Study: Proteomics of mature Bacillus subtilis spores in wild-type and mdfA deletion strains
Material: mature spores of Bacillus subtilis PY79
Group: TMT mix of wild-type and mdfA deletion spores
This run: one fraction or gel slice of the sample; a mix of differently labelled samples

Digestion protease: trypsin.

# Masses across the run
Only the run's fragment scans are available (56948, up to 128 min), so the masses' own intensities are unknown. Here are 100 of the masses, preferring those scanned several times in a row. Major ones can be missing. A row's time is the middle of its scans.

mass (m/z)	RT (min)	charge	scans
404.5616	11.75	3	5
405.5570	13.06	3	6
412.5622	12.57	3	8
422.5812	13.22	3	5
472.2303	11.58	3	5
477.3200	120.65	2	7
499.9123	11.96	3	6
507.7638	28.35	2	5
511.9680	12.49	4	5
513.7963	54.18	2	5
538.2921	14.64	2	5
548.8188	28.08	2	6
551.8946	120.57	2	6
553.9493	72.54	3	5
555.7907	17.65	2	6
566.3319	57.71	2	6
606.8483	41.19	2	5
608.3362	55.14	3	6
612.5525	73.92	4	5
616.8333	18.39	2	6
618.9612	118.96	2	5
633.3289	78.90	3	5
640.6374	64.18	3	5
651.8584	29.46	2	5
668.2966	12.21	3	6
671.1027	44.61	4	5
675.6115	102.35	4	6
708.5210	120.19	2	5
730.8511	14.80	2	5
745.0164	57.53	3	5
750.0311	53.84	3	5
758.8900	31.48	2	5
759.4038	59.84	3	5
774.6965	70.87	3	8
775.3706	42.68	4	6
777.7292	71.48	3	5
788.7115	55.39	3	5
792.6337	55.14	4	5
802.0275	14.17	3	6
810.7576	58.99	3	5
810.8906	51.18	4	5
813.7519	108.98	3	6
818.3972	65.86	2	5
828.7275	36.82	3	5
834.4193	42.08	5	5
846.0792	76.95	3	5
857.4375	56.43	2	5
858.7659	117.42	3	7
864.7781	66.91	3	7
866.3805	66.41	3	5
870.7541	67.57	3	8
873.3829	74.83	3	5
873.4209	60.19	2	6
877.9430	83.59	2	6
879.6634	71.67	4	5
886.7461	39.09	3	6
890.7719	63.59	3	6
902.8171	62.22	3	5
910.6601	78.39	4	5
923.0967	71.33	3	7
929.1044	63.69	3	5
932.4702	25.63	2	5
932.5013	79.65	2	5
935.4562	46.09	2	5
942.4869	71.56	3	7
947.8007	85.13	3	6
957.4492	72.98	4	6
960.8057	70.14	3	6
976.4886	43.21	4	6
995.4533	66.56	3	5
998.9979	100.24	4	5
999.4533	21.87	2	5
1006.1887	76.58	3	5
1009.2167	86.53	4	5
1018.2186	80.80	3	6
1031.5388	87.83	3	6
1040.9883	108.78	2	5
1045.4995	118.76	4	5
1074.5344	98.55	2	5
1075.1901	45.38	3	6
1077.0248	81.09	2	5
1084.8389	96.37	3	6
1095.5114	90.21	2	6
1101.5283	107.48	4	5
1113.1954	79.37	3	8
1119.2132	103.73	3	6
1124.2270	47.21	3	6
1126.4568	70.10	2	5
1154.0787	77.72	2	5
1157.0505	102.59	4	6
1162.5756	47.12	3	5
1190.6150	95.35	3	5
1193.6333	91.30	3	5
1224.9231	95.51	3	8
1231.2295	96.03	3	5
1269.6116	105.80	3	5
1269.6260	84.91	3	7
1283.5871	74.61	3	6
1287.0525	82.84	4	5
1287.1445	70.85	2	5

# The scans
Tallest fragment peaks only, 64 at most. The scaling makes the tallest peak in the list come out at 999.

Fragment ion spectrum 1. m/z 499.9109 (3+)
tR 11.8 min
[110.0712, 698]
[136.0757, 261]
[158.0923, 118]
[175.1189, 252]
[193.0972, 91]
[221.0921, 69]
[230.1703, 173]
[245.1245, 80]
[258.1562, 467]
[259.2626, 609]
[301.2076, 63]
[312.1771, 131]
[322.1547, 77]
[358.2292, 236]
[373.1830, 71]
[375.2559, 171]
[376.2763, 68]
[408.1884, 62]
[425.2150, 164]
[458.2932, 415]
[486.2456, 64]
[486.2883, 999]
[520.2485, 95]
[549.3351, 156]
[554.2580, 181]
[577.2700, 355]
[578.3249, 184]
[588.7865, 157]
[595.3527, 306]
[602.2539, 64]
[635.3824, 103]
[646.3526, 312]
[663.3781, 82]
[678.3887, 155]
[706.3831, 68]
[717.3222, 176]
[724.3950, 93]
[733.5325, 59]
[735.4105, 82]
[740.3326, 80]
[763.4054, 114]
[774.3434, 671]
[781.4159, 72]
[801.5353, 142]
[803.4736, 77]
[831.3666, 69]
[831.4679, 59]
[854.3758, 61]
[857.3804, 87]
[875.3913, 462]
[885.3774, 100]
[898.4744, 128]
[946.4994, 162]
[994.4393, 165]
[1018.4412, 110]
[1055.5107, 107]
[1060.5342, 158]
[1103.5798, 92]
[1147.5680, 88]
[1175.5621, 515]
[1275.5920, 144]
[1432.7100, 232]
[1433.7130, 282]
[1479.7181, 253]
Proposed sequence: (+229.16)-AGQHTGYEYSR, 0.90
Fragment annotation: 110.0712 [H immonium], 136.0757 [Y immonium], 158.0923 [y_1-NH3], 175.1189 [y_1], 193.0972 [internal GY-CO], 221.0921 [internal GY], 230.1703 [cleaved tag], 245.1245 [y_2-NH3], 301.2076 [b_1], 312.1771 [b_4++], 358.2292 [b_2], 408.1884 [y_3-NH3], 425.2150 [y_3], 458.2932 [a_3], 486.2883 [b_3], 554.2580 [y_4], 706.3831 [b_5-H2O], 717.3222 [y_5], 724.3950 [b_5], 763.4054 [b_6-H2O], 774.3434 [y_6], 781.4159 [b_6], 857.3804 [y_7-H2O], 875.3913 [y_7], 994.4393 [y_8-H2O], 1055.5107 [b_8-H2O]

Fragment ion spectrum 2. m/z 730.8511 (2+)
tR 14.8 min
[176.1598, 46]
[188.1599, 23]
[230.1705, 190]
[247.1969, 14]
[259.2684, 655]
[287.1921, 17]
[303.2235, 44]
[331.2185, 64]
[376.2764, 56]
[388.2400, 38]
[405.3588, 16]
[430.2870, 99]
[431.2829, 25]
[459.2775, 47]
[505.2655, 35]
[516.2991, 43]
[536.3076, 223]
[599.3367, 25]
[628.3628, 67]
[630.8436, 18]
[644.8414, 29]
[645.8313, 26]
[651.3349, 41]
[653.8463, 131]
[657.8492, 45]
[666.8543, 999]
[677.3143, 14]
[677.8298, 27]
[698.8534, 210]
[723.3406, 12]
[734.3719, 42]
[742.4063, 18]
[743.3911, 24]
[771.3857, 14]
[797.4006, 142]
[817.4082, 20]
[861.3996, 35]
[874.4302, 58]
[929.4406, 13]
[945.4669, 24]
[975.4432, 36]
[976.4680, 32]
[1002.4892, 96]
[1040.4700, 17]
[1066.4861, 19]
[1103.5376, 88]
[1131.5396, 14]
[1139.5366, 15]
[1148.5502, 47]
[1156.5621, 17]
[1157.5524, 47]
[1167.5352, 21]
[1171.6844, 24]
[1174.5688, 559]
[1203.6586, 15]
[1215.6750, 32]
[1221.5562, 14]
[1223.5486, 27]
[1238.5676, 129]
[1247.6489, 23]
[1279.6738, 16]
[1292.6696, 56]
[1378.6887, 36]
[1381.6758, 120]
Proposed sequence: (+229.16)-TGAGM(+15.99)M(+15.99)DC(+57.02)K(+229.16), 0.90
Fragment annotation: 230.1705 [cleaved tag], 303.2235 [a_1], 331.2185 [b_1], 376.2764 [y_1], 388.2400 [b_2], 431.2829 [a_3], 459.2775 [b_3], 516.2991 [b_4], 536.3076 [y_2], 599.3367 [b_5-CH4SO], 651.3349 [y_3], 698.8534 [prec-CH4SO++], 734.3719 [y_4-CH4SO], 861.3996 [b_7-CH4SO], 1066.4861 [y_8-CH4SO]

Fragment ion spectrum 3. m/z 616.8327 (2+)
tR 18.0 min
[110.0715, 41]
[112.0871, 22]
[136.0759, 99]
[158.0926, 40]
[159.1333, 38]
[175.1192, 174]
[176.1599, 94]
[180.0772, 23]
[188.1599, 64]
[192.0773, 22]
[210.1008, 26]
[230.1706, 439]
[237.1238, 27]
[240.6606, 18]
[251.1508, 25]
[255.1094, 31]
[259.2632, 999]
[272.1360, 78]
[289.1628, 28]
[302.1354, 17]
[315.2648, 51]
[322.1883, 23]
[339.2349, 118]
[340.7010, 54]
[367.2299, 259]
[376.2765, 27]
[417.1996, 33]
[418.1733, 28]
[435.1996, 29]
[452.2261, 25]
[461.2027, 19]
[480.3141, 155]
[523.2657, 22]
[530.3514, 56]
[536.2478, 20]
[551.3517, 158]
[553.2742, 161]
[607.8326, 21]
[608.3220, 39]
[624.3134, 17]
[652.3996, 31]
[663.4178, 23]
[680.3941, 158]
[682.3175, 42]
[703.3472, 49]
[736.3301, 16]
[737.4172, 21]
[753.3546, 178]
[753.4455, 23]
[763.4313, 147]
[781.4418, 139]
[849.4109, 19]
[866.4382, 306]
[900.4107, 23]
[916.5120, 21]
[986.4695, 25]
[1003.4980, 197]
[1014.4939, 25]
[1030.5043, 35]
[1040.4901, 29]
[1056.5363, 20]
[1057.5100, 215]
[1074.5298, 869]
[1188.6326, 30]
Proposed sequence: (+229.16)-HLAETYNR, 0.99
Fragment annotation: 110.0715 [H immonium], 112.0871 [R-NH3 immonium], 136.0759 [Y immonium], 158.0926 [y_1-NH3], 175.1192 [y_1], 230.1706 [cleaved tag], 272.1360 [y_2-NH3], 289.1628 [y_2], 302.1354 [internal AET], 339.2349 [a_1], 340.7010 [b_4++], 367.2299 [b_1], 435.1996 [y_3-NH3], 452.2261 [y_3], 480.3141 [b_2], 536.2478 [y_4-NH3], 551.3517 [b_3], 553.2742 [y_4], 607.8326 [prec-H2O++], 608.3220 [prec-NH3++], 652.3996 [a_4], 680.3941 [b_4], 682.3175 [y_5], 736.3301 [y_6-NH3], 753.3546 [y_6], 753.4455 [a_5], 763.4313 [b_5-H2O], 781.4418 [b_5], 849.4109 [y_7-NH3], 866.4382 [y_7]

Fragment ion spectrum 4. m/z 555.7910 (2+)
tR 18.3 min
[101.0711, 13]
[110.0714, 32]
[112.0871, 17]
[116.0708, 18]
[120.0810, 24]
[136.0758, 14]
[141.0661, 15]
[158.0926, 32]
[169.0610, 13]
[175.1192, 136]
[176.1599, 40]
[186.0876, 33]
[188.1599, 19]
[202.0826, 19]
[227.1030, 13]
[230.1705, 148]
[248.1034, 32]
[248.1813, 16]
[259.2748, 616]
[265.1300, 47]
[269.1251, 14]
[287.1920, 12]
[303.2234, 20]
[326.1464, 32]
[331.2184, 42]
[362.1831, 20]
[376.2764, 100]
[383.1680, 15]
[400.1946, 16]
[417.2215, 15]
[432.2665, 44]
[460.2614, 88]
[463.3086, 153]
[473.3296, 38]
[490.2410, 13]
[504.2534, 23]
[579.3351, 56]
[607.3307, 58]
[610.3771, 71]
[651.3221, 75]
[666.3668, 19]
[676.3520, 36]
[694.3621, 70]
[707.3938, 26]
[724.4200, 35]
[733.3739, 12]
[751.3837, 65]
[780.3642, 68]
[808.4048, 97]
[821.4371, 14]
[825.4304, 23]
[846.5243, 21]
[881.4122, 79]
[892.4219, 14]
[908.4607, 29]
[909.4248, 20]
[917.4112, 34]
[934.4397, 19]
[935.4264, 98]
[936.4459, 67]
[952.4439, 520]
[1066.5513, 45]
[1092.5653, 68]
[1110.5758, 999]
Proposed sequence: (+229.16)-TEFSGGQR, 0.99
Fragment annotation: 101.0711 [Q immonium], 112.0871 [R-NH3 immonium], 120.0810 [F immonium], 158.0926 [y_1-NH3], 175.1192 [y_1], 202.0826 [internal SGG], 230.1705 [cleaved tag], 303.2234 [a_1], 331.2184 [b_1], 400.1946 [y_4-NH3], 417.2215 [y_4], 432.2665 [a_2], 460.2614 [b_2], 504.2534 [y_5], 579.3351 [a_3], 607.3307 [b_3], 651.3221 [y_6], 666.3668 [a_4], 676.3520 [b_4-H2O], 694.3621 [b_4], 733.3739 [b_5-H2O], 751.3837 [b_5], 780.3642 [y_7], 808.4048 [b_6], 1110.5758 [prec]

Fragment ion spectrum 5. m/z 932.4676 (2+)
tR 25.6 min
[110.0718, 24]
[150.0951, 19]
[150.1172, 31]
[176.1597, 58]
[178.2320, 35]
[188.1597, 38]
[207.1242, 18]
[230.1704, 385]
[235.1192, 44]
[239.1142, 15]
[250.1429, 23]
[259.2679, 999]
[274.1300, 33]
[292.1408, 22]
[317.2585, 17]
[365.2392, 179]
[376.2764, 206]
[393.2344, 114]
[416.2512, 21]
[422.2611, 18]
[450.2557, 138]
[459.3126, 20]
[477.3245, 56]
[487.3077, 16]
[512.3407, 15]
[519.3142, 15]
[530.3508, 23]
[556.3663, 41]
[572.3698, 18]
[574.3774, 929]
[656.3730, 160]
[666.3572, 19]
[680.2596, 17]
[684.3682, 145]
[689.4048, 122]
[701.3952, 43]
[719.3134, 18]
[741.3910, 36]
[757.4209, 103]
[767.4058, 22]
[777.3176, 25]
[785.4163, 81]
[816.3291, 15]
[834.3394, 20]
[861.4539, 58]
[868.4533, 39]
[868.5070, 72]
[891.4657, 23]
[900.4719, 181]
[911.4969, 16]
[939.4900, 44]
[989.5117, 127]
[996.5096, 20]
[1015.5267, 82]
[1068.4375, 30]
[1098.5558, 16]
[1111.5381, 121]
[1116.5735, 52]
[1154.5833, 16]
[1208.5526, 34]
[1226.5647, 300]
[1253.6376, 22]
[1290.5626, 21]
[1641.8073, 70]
Proposed sequence: (+229.16)-YGPHTM(+15.99)AGDDPTK(+229.16), 0.99
Fragment annotation: 110.0718 [H immonium], 230.1704 [cleaved tag], 292.1408 [internal GPH], 365.2392 [a_1], 376.2764 [y_1], 393.2344 [b_1], 422.2611 [a_2], 450.2557 [b_2], 459.3126 [y_2-H2O], 477.3245 [y_2], 519.3142 [a_3], 556.3663 [y_3-H2O], 574.3774 [y_3], 656.3730 [a_4], 666.3572 [b_4-H2O], 684.3682 [b_4], 689.4048 [y_4], 757.4209 [a_5], 767.4058 [b_5-H2O], 785.4163 [b_5], 861.4539 [y_6], 868.4533 [b_6-CH4SO], 900.4719 [prec-CH4SO++], 939.4900 [b_7-CH4SO], 996.5096 [b_8-CH4SO], 1015.5267 [y_8-CH4SO], 1111.5381 [b_9-CH4SO], 1116.5735 [y_9-CH4SO], 1226.5647 [b_10-CH4SO], 1253.6376 [y_10-CH4SO], 1290.5626 [b_10]

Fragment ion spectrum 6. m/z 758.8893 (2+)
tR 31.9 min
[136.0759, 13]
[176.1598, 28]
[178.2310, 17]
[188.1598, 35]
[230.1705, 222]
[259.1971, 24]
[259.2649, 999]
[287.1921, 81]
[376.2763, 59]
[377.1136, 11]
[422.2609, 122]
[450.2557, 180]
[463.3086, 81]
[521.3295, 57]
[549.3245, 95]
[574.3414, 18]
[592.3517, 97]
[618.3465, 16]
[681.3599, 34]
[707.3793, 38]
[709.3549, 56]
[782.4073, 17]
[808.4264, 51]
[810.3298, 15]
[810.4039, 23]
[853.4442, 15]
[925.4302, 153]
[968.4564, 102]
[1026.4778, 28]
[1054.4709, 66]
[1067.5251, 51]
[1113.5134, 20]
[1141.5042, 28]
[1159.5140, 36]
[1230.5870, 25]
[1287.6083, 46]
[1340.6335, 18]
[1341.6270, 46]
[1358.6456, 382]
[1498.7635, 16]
Proposed sequence: (+229.16)-GYVC(+57.02)TDESK(+229.16), 0.99
Fragment annotation: 136.0759 [Y immonium], 230.1705 [cleaved tag], 259.1971 [a_1], 287.1921 [b_1], 376.2763 [y_1], 377.1136 [internal C(+57.02)TD], 422.2609 [a_2], 450.2557 [b_2], 463.3086 [y_2], 521.3295 [a_3], 549.3245 [b_3], 574.3414 [y_3-H2O], 592.3517 [y_3], 681.3599 [a_4], 707.3793 [y_4], 709.3549 [b_4], 782.4073 [a_5], 808.4264 [y_5], 810.4039 [b_5], 925.4302 [b_6], 968.4564 [y_6], 1026.4778 [a_7], 1054.4709 [b_7], 1067.5251 [y_7], 1113.5134 [a_8], 1141.5042 [b_8], 1230.5870 [y_8]

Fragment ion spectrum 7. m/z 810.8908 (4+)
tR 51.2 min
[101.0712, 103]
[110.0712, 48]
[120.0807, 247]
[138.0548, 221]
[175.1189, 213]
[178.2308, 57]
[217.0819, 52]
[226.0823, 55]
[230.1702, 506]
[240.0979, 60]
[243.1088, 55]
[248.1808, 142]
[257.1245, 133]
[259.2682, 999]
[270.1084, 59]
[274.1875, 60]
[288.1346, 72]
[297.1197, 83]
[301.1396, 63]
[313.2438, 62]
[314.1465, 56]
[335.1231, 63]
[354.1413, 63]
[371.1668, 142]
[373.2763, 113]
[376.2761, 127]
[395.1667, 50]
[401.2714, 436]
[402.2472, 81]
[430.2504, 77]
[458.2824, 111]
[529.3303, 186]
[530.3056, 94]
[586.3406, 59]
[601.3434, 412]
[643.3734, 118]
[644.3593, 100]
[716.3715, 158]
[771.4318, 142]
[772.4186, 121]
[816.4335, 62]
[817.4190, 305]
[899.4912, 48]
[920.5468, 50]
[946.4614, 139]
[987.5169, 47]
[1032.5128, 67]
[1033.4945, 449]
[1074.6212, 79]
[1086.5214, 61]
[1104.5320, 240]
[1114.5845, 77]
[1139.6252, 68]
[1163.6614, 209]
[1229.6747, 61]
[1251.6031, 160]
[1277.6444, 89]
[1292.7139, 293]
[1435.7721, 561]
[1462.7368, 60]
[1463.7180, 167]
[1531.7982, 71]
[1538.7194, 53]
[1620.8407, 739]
Proposed sequence: (+229.16)-K(+100.02)QNQQSAAGQGQFGTEFASETDAQQVR, 0.90
Fragment annotation: 101.0712 [Q immonium], 120.0807 [F immonium], 175.1189 [y_1], 230.1702 [cleaved tag], 243.1088 [internal GQG], 257.1245 [internal AGQ], 274.1875 [y_2], 314.1465 [internal QGQ], 371.1668 [internal QNQ], 402.2472 [y_3], 458.2824 [b_1], 530.3056 [y_4], 586.3406 [b_2], 601.3434 [y_5], 716.3715 [y_6], 817.4190 [y_7], 946.4614 [y_8], 1033.4945 [y_9], 1086.5214 [y_10-H2O], 1104.5320 [y_10], 1251.6031 [y_11], 1538.7194 [y_14]

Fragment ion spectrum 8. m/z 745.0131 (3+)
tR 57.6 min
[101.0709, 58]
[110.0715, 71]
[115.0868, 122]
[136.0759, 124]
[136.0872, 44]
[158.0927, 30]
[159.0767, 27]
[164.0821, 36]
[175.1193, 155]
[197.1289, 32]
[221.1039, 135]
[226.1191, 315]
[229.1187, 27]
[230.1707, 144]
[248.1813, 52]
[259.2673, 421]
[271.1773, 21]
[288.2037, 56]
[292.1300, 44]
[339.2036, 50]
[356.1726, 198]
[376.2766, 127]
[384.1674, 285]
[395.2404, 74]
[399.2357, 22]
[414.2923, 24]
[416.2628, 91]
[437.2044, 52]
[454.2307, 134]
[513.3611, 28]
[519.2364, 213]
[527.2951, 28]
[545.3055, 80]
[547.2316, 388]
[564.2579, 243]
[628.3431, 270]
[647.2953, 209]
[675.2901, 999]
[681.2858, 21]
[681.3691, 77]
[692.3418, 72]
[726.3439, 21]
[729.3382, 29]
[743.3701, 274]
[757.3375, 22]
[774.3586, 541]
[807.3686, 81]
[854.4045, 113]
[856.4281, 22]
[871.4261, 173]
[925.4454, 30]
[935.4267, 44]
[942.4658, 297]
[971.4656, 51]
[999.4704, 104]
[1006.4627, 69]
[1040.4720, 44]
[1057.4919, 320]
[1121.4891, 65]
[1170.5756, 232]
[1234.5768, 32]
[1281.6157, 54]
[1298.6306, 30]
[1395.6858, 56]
Proposed sequence: YGYYQVPQLDAQDM(+15.99)EQLR, 0.99
Fragment annotation: 101.0709 [Q immonium], 136.0759 [Y immonium], 158.0927 [y_1-NH3], 175.1193 [y_1], 271.1773 [y_2-NH3], 288.2037 [y_2], 339.2036 [internal PQL], 399.2357 [y_3-NH3], 416.2628 [y_3], 454.2307 [internal PQLD], 527.2951 [y_4-H2O], 545.3055 [y_4], 628.3431 [y_5-CH4SO], 692.3418 [y_5], 743.3701 [y_6-CH4SO], 807.3686 [y_6], 871.4261 [y_7-CH4SO], 925.4454 [y_15++], 935.4267 [y_7], 942.4658 [y_8-CH4SO], 1006.4627 [y_8], 1057.4919 [y_9-CH4SO], 1121.4891 [y_9], 1170.5756 [y_10-CH4SO], 1234.5768 [y_10], 1298.6306 [y_11-CH4SO], 1395.6858 [y_12-CH4SO]

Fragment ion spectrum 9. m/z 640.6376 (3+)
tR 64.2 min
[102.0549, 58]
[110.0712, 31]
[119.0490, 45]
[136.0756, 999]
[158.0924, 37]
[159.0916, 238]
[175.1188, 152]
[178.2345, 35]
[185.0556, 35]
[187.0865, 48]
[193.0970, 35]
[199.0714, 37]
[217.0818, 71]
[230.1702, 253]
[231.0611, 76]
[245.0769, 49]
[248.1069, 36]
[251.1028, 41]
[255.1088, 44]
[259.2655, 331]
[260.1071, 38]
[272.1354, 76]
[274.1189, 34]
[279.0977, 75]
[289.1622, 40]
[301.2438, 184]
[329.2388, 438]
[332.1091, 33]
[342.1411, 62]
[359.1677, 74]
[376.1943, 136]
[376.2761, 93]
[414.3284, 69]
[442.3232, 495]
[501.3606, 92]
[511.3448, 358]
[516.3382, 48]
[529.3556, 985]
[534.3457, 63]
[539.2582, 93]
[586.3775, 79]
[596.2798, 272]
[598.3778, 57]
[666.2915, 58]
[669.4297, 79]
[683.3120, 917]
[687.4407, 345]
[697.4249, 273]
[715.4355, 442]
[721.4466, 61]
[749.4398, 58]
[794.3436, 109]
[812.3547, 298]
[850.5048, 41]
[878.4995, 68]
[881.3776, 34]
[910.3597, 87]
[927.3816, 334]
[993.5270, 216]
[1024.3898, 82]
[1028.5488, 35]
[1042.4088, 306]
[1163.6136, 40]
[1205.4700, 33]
Proposed sequence: (+229.16)-VISWYDN(+0.98)ESGYSNR, 0.99
Fragment annotation: 102.0549 [E immonium], 136.0756 [Y immonium], 158.0924 [y_1-NH3], 159.0916 [W immonium], 175.1188 [y_1], 199.0714 [internal ES-H2O], 217.0818 [internal ES], 230.1702 [cleaved tag], 231.0611 [internal DN(+0.98)], 245.0769 [internal N(+0.98)E], 251.1028 [internal YS], 272.1354 [y_2-NH3], 274.1189 [internal SW], 279.0977 [internal YD], 289.1622 [y_2], 301.2438 [a_1], 329.2388 [b_1], 332.1091 [internal N(+0.98)ES], 359.1677 [y_3-NH3], 376.1943 [y_3], 414.3284 [a_2], 442.3232 [b_2], 501.3606 [a_3], 511.3448 [b_3-H2O], 529.3556 [b_3], 539.2582 [y_4], 596.2798 [y_5], 666.2915 [y_6-NH3], 683.3120 [y_6], 687.4407 [a_4], 697.4249 [b_4-H2O], 715.4355 [b_4], 794.3436 [y_7-H2O], 812.3547 [y_7], 850.5048 [a_5], 878.4995 [b_5], 910.3597 [y_8-NH3], 927.3816 [y_8], 993.5270 [b_6], 1024.3898 [y_9-H2O], 1042.4088 [y_9], 1205.4700 [y_10]

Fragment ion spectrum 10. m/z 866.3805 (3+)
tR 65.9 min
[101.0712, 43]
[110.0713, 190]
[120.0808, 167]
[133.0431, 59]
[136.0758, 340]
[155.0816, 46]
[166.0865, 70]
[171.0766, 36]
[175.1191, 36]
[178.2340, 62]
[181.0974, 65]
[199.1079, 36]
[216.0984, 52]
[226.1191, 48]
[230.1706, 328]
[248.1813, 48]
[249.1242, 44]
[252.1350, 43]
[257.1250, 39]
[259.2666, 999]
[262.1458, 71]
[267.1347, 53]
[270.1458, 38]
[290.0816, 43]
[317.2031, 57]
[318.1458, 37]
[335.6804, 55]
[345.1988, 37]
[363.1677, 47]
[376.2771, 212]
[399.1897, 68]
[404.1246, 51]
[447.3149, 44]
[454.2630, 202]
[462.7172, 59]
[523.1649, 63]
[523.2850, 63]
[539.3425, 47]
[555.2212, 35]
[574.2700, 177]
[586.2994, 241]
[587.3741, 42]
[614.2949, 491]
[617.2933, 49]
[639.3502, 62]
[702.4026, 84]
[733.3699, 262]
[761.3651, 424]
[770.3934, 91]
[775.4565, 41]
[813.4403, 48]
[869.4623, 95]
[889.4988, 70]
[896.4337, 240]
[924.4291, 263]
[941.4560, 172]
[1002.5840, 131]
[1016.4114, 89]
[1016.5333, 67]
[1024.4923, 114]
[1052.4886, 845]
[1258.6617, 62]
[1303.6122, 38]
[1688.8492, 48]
Proposed sequence: (+229.16)-SHC(+57.02)FYQPTAETC(+57.02)ENVYNTF, 0.90
Fragment annotation: 101.0712 [Q immonium], 110.0713 [H immonium], 120.0808 [F immonium], 133.0431 [C(cam) immonium], 136.0758 [Y immonium], 166.0865 [y_1], 181.0974 [internal PT-H2O], 199.1079 [internal PT], 216.0984 [internal NT], 226.1191 [internal QP], 230.1706 [cleaved tag], 249.1242 [y_2-H2O], 252.1350 [internal PTA-H2O], 267.1347 [y_2], 270.1458 [internal PTA], 290.0816 [internal C(+57.02)E], 317.2031 [b_1], 363.1677 [y_3-H2O], 399.1897 [internal PTAE], 404.1246 [internal C(+57.02)EN], 454.2630 [b_2], 462.7172 [b_5++], 586.2994 [a_3], 614.2949 [b_3], 733.3699 [a_4], 761.3651 [b_4], 896.4337 [a_5], 924.4291 [b_5], 1024.4923 [a_6], 1052.4886 [b_6], 1303.6122 [b_9-H2O]

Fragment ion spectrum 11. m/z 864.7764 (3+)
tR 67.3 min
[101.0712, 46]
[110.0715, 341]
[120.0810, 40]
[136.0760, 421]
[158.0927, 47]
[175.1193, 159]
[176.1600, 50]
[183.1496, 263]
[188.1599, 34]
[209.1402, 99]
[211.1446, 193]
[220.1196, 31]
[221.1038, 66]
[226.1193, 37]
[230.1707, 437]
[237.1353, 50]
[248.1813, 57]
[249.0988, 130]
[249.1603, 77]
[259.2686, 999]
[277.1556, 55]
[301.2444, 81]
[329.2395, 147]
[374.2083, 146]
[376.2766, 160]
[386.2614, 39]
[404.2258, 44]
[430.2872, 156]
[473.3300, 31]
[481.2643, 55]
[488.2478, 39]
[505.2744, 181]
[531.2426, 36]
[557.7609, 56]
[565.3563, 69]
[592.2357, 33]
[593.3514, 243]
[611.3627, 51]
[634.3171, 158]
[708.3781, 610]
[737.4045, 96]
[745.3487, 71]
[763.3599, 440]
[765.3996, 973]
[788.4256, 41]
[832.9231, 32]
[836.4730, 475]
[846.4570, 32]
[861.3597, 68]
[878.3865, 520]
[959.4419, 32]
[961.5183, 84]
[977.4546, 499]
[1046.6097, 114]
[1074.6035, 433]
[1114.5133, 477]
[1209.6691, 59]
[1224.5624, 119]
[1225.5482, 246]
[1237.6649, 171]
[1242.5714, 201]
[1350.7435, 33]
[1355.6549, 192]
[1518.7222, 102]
Proposed sequence: (+229.16)-VTYN(+0.98)GVPIYIQHVN(+0.98)EETGTAR, 0.99
Fragment annotation: 101.0712 [Q immonium], 110.0715 [H immonium], 136.0760 [Y immonium], 158.0927 [y_1-NH3], 175.1193 [y_1], 183.1496 [internal PI-CO], 209.1402 [internal HV-CO], 211.1446 [internal PI], 230.1707 [cleaved tag], 237.1353 [internal HV], 249.1603 [internal IY-CO], 277.1556 [internal IY], 301.2444 [a_1], 329.2395 [b_1], 374.2083 [internal PIY], 404.2258 [y_4], 430.2872 [b_2], 488.2478 [y_5-NH3], 505.2744 [y_5], 557.7609 [y_10++], 565.3563 [a_3], 593.3514 [b_3], 634.3171 [y_6], 708.3781 [b_4], 737.4045 [a_5], 745.3487 [y_7-H2O], 763.3599 [y_7], 765.3996 [b_5], 846.4570 [b_6-H2O], 861.3597 [y_8-NH3], 878.3865 [y_8], 959.4419 [y_9-H2O], 961.5183 [b_7], 977.4546 [y_9], 1046.6097 [a_8], 1074.6035 [b_8], 1114.5133 [y_10], 1209.6691 [a_9], 1224.5624 [y_11-H2O], 1225.5482 [y_11-NH3], 1237.6649 [b_9], 1242.5714 [y_11], 1350.7435 [b_10], 1355.6549 [y_12], 1518.7222 [y_13]

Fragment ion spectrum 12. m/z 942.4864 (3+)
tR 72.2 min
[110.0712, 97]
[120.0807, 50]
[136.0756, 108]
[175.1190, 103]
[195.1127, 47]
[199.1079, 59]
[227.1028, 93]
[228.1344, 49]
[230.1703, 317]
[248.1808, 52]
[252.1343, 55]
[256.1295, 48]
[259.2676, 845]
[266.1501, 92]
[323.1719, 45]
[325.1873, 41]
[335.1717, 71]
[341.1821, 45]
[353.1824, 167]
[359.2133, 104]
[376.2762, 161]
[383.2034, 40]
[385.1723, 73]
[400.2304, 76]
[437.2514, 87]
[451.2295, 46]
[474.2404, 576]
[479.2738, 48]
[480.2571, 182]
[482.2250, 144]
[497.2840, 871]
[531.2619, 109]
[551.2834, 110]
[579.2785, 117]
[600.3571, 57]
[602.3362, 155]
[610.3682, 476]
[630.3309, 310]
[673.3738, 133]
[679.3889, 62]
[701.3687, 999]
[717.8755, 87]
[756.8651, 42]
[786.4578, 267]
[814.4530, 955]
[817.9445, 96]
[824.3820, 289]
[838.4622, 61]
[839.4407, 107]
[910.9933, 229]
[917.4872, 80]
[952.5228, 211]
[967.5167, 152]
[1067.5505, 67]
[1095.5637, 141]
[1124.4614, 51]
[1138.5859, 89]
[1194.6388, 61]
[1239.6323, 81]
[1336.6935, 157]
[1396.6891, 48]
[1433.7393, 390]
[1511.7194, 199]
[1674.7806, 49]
Proposed sequence: (+229.16)-EN(+0.98)GVALPPASPEPPTADLNDIPPGAR, 0.99
Fragment annotation: 175.1190 [y_1], 195.1127 [internal PP], 199.1079 [internal PT], 227.1028 [internal PE], 228.1344 [internal LN], 230.1703 [cleaved tag], 252.1343 [internal PPG], 256.1295 [internal PAS], 266.1501 [internal PPA], 323.1719 [internal PPGA], 353.1824 [internal PPAS], 359.2133 [b_1], 383.2034 [y_4-NH3], 385.1723 [internal ASPE], 400.2304 [y_4], 474.2404 [b_2], 480.2571 [y_5-NH3], 482.2250 [internal PASPE], 497.2840 [y_5], 531.2619 [b_3], 579.2785 [internal PPASPE], 602.3362 [a_4], 610.3682 [y_6], 630.3309 [b_4], 673.3738 [a_5], 701.3687 [b_5], 786.4578 [a_6], 814.4530 [b_6], 839.4407 [y_8], 952.5228 [y_9], 1067.5505 [y_10], 1138.5859 [y_11], 1239.6323 [y_12], 1336.6935 [y_13], 1433.7393 [y_14]

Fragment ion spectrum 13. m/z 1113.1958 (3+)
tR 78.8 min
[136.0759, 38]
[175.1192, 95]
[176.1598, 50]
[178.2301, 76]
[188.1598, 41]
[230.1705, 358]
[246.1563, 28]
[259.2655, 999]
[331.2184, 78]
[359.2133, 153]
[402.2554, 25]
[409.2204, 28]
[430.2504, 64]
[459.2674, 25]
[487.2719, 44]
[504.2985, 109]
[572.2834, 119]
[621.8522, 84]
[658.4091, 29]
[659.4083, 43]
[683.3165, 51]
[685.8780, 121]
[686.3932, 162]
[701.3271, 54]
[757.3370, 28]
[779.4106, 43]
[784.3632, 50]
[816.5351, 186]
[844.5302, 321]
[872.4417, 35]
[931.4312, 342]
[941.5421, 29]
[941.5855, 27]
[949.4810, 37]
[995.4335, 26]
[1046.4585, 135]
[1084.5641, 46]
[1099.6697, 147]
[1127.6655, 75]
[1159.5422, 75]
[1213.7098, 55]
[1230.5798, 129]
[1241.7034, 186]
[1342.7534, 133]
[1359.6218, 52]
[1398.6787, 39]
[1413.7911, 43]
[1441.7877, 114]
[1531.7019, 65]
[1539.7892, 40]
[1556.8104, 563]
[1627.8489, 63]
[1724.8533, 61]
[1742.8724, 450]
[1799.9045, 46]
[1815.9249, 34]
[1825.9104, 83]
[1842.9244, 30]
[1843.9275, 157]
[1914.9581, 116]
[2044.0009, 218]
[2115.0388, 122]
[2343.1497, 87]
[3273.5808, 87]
Proposed sequence: (+229.16)-EAGK(+229.16)PWNEADADTAEAIDFM(+15.99)EYYAR, 0.99
Fragment annotation: 136.0759 [Y immonium], 175.1192 [y_1], 230.1705 [cleaved tag], 246.1563 [y_2], 331.2184 [a_1], 359.2133 [b_1], 402.2554 [a_2], 409.2204 [y_3], 430.2504 [b_2], 487.2719 [b_3], 572.2834 [y_4], 683.3165 [y_5-H2O], 685.8780 [b_8++], 701.3271 [y_5], 784.3632 [y_6-CH4SO], 816.5351 [a_4], 844.5302 [b_4], 931.4312 [y_7-CH4SO], 941.5855 [b_5], 949.4810 [b_14-NH3++], 995.4335 [y_7], 1046.4585 [y_8-CH4SO], 1099.6697 [a_6], 1127.6655 [b_6], 1159.5422 [y_9-CH4SO], 1213.7098 [a_7], 1230.5798 [y_10-CH4SO], 1241.7034 [b_7], 1359.6218 [y_11-CH4SO], 1413.7911 [a_9], 1441.7877 [b_9], 1531.7019 [y_13-CH4SO], 1539.7892 [b_10-NH3], 1556.8104 [b_10], 1627.8489 [b_11], 1724.8533 [b_12-H2O], 1742.8724 [b_12], 1815.9249 [a_13], 1825.9104 [b_13-H2O], 1843.9275 [b_13], 1914.9581 [b_14], 2044.0009 [b_15], 2115.0388 [b_16], 2343.1497 [b_18]

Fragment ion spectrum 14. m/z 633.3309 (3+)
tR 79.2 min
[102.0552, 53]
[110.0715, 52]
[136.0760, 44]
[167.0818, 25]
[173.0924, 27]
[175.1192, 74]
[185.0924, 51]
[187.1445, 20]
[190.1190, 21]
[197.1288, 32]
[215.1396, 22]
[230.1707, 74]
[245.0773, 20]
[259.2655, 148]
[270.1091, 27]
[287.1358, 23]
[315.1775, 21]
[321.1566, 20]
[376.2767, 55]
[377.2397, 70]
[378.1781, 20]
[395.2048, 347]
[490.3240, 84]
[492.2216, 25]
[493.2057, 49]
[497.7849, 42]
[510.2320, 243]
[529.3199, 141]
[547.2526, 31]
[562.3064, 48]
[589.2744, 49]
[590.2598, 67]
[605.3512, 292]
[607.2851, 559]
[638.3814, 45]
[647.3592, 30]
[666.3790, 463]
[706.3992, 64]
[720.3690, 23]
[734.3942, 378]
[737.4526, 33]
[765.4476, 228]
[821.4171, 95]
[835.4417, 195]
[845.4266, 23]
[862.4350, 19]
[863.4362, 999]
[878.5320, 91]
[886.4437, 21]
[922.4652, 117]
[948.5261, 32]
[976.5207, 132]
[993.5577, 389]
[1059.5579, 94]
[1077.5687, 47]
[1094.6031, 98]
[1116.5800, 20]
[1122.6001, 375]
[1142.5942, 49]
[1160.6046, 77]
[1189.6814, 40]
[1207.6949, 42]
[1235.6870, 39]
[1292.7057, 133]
Proposed sequence: (+229.16)-FIDEEITTLPN(+0.98)GYR, 0.99
Fragment annotation: 102.0552 [E immonium], 136.0760 [Y immonium], 175.1192 [y_1], 187.1445 [internal IT-CO], 197.1288 [internal IT-H2O], 215.1396 [internal IT], 230.1707 [cleaved tag], 245.0773 [internal DE], 270.1091 [internal PN(+0.98)G], 321.1566 [y_2-NH3], 377.2397 [b_1], 378.1781 [y_3-NH3], 395.2048 [y_3], 490.3240 [b_2], 492.2216 [y_4-H2O], 493.2057 [y_4-NH3], 510.2320 [y_4], 590.2598 [y_5-NH3], 605.3512 [b_3], 607.2851 [y_5], 706.3992 [a_4], 720.3690 [y_6], 734.3942 [b_4], 821.4171 [y_7], 835.4417 [a_5], 845.4266 [b_5-H2O], 863.4362 [b_5], 922.4652 [y_8], 948.5261 [a_6], 976.5207 [b_6], 1059.5579 [b_7-H2O], 1077.5687 [b_7], 1160.6046 [b_8-H2O]

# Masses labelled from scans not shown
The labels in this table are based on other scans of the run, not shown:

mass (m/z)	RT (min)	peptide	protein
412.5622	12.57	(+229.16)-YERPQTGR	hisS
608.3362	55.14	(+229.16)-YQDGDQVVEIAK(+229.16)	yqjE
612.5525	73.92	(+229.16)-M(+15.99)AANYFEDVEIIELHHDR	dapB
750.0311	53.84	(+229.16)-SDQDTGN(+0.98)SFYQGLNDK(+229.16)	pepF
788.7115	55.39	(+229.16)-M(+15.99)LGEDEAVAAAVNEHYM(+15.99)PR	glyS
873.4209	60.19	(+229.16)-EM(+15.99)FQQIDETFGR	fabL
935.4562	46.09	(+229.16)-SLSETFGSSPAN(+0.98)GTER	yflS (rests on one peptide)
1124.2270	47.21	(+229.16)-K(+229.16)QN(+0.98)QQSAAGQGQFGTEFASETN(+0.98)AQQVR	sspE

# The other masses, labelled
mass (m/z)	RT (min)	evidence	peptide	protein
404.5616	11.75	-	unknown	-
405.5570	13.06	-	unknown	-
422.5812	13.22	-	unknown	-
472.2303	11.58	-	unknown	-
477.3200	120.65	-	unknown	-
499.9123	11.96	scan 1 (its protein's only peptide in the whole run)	(+229.16)-AGQHTGYEYSR	mccB (rests on one peptide)
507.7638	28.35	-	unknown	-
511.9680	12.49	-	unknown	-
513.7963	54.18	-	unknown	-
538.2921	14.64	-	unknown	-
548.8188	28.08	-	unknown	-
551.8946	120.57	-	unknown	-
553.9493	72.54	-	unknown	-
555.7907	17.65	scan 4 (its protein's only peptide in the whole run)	(+229.16)-TEFSGGQR	argB (rests on one peptide)
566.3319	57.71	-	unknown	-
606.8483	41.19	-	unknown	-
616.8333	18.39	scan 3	(+229.16)-HLAETYNR	tkt
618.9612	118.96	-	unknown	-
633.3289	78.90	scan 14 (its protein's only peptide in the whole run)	(+229.16)-FIDEEITTLPN(+0.98)GYR	ywbC (rests on one peptide)
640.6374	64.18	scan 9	(+229.16)-VISWYDN(+0.98)ESGYSNR	gapA
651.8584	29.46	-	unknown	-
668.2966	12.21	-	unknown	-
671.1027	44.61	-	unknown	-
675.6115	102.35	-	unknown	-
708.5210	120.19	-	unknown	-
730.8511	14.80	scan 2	(+229.16)-TGAGM(+15.99)M(+15.99)DC(+57.02)K(+229.16)	tsf
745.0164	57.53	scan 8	YGYYQVPQLDAQDM(+15.99)EQLR	a variant or close relative of yhcQ
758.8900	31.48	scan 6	(+229.16)-GYVC(+57.02)TDESK(+229.16)	cotS
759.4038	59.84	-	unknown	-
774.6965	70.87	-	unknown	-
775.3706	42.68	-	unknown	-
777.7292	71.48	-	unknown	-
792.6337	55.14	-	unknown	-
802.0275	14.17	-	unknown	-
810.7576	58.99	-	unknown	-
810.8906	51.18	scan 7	(+229.16)-K(+100.02)QNQQSAAGQGQFGTEFASETDAQQVR	sspE (or a close relative)
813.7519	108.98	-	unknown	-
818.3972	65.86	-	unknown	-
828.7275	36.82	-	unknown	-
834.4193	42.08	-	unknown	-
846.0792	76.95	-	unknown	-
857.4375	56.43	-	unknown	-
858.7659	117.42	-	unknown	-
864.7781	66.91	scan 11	(+229.16)-VTYN(+0.98)GVPIYIQHVN(+0.98)EETGTAR	sspH
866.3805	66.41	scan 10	(+229.16)-SHC(+57.02)FYQPTAETC(+57.02)ENVYNTF	cwlJ
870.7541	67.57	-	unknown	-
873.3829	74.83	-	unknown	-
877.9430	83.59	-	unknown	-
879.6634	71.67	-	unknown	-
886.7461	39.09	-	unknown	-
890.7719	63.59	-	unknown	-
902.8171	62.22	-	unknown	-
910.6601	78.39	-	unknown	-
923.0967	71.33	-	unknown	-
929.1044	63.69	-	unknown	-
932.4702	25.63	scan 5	(+229.16)-YGPHTM(+15.99)AGDDPTK(+229.16)	pdhA
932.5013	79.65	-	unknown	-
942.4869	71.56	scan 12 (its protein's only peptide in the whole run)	(+229.16)-EN(+0.98)GVALPPASPEPPTADLNDIPPGAR	yvdQ (rests on one peptide)
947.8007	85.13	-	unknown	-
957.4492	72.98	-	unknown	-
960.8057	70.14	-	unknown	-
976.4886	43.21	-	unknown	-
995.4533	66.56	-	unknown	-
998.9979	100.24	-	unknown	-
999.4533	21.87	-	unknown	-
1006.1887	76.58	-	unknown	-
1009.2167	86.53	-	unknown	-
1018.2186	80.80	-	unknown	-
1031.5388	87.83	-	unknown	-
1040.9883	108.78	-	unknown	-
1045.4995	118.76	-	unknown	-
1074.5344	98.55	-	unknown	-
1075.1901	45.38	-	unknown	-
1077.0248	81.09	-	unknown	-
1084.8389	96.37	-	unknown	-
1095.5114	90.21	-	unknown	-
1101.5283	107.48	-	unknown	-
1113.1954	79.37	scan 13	(+229.16)-EAGK(+229.16)PWNEADADTAEAIDFM(+15.99)EYYAR	putC
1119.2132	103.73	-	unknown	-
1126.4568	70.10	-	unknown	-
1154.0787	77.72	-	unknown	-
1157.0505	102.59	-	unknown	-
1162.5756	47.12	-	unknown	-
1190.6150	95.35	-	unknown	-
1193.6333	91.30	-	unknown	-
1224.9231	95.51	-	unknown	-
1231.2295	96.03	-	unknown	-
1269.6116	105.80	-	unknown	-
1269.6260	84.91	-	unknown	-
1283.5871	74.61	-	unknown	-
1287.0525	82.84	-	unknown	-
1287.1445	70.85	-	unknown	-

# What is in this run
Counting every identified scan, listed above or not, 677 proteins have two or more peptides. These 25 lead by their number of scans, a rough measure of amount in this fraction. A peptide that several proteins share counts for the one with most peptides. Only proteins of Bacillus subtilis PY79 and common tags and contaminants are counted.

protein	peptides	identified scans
Elongation factor Tu (tuf, P33166)	29	190
Enolase (eno, P37869)	13	169
Small, acid-soluble spore protein gamma-type (sspE, P07784)	27	166
Spore coat protein F-like protein YhcQ (yhcQ, P54601)	12	130
Chaperonin GroEL (groEL, P28598)	22	109
Spore coat protein B (cotB, P07789)	16	95
Surfactin synthase subunit 2 (srfAB, Q04747)	30	75
DNA-directed RNA polymerase subunit beta' (rpoC, P37871)	22	75
Glyceraldehyde-3-phosphate dehydrogenase 1 (gapA, P09124)	13	75
Pyruvate kinase (pyk, P80885)	13	71
Elongation factor G (fusA, P80868)	22	67
Catalase X (katX, P94377)	18	67
DNA-directed RNA polymerase subunit beta (rpoB, P37870)	27	66
Probable spore germination lipoprotein YhcN (yhcN, P54598)	13	64
Dihydrolipoyl dehydrogenase (pdhD, P21880)	8	61
Pyruvate dehydrogenase E1 component subunit alpha (pdhA, P21881)	12	59
ATP synthase subunit beta (atpD, P37809)	12	59
Stage IV sporulation protein A (spoIVA, P35149)	11	59
Cold shock protein CspB (cspB, P32081)	2	59
Superoxide dismutase [Mn] (sodA, P54375)	13	57
Spore coat protein E (cotE, P14016)	16	56
Spore coat protein C (cotC, P07790)	5	56
Negative regulator of genetic competence ClpC/MecB (clpC, P37571)	21	55
Small ribosomal subunit protein bS1 homolog (ypfD, P38494)	18	55
Probable cytosol aminopeptidase (pepA, O32106)	12	55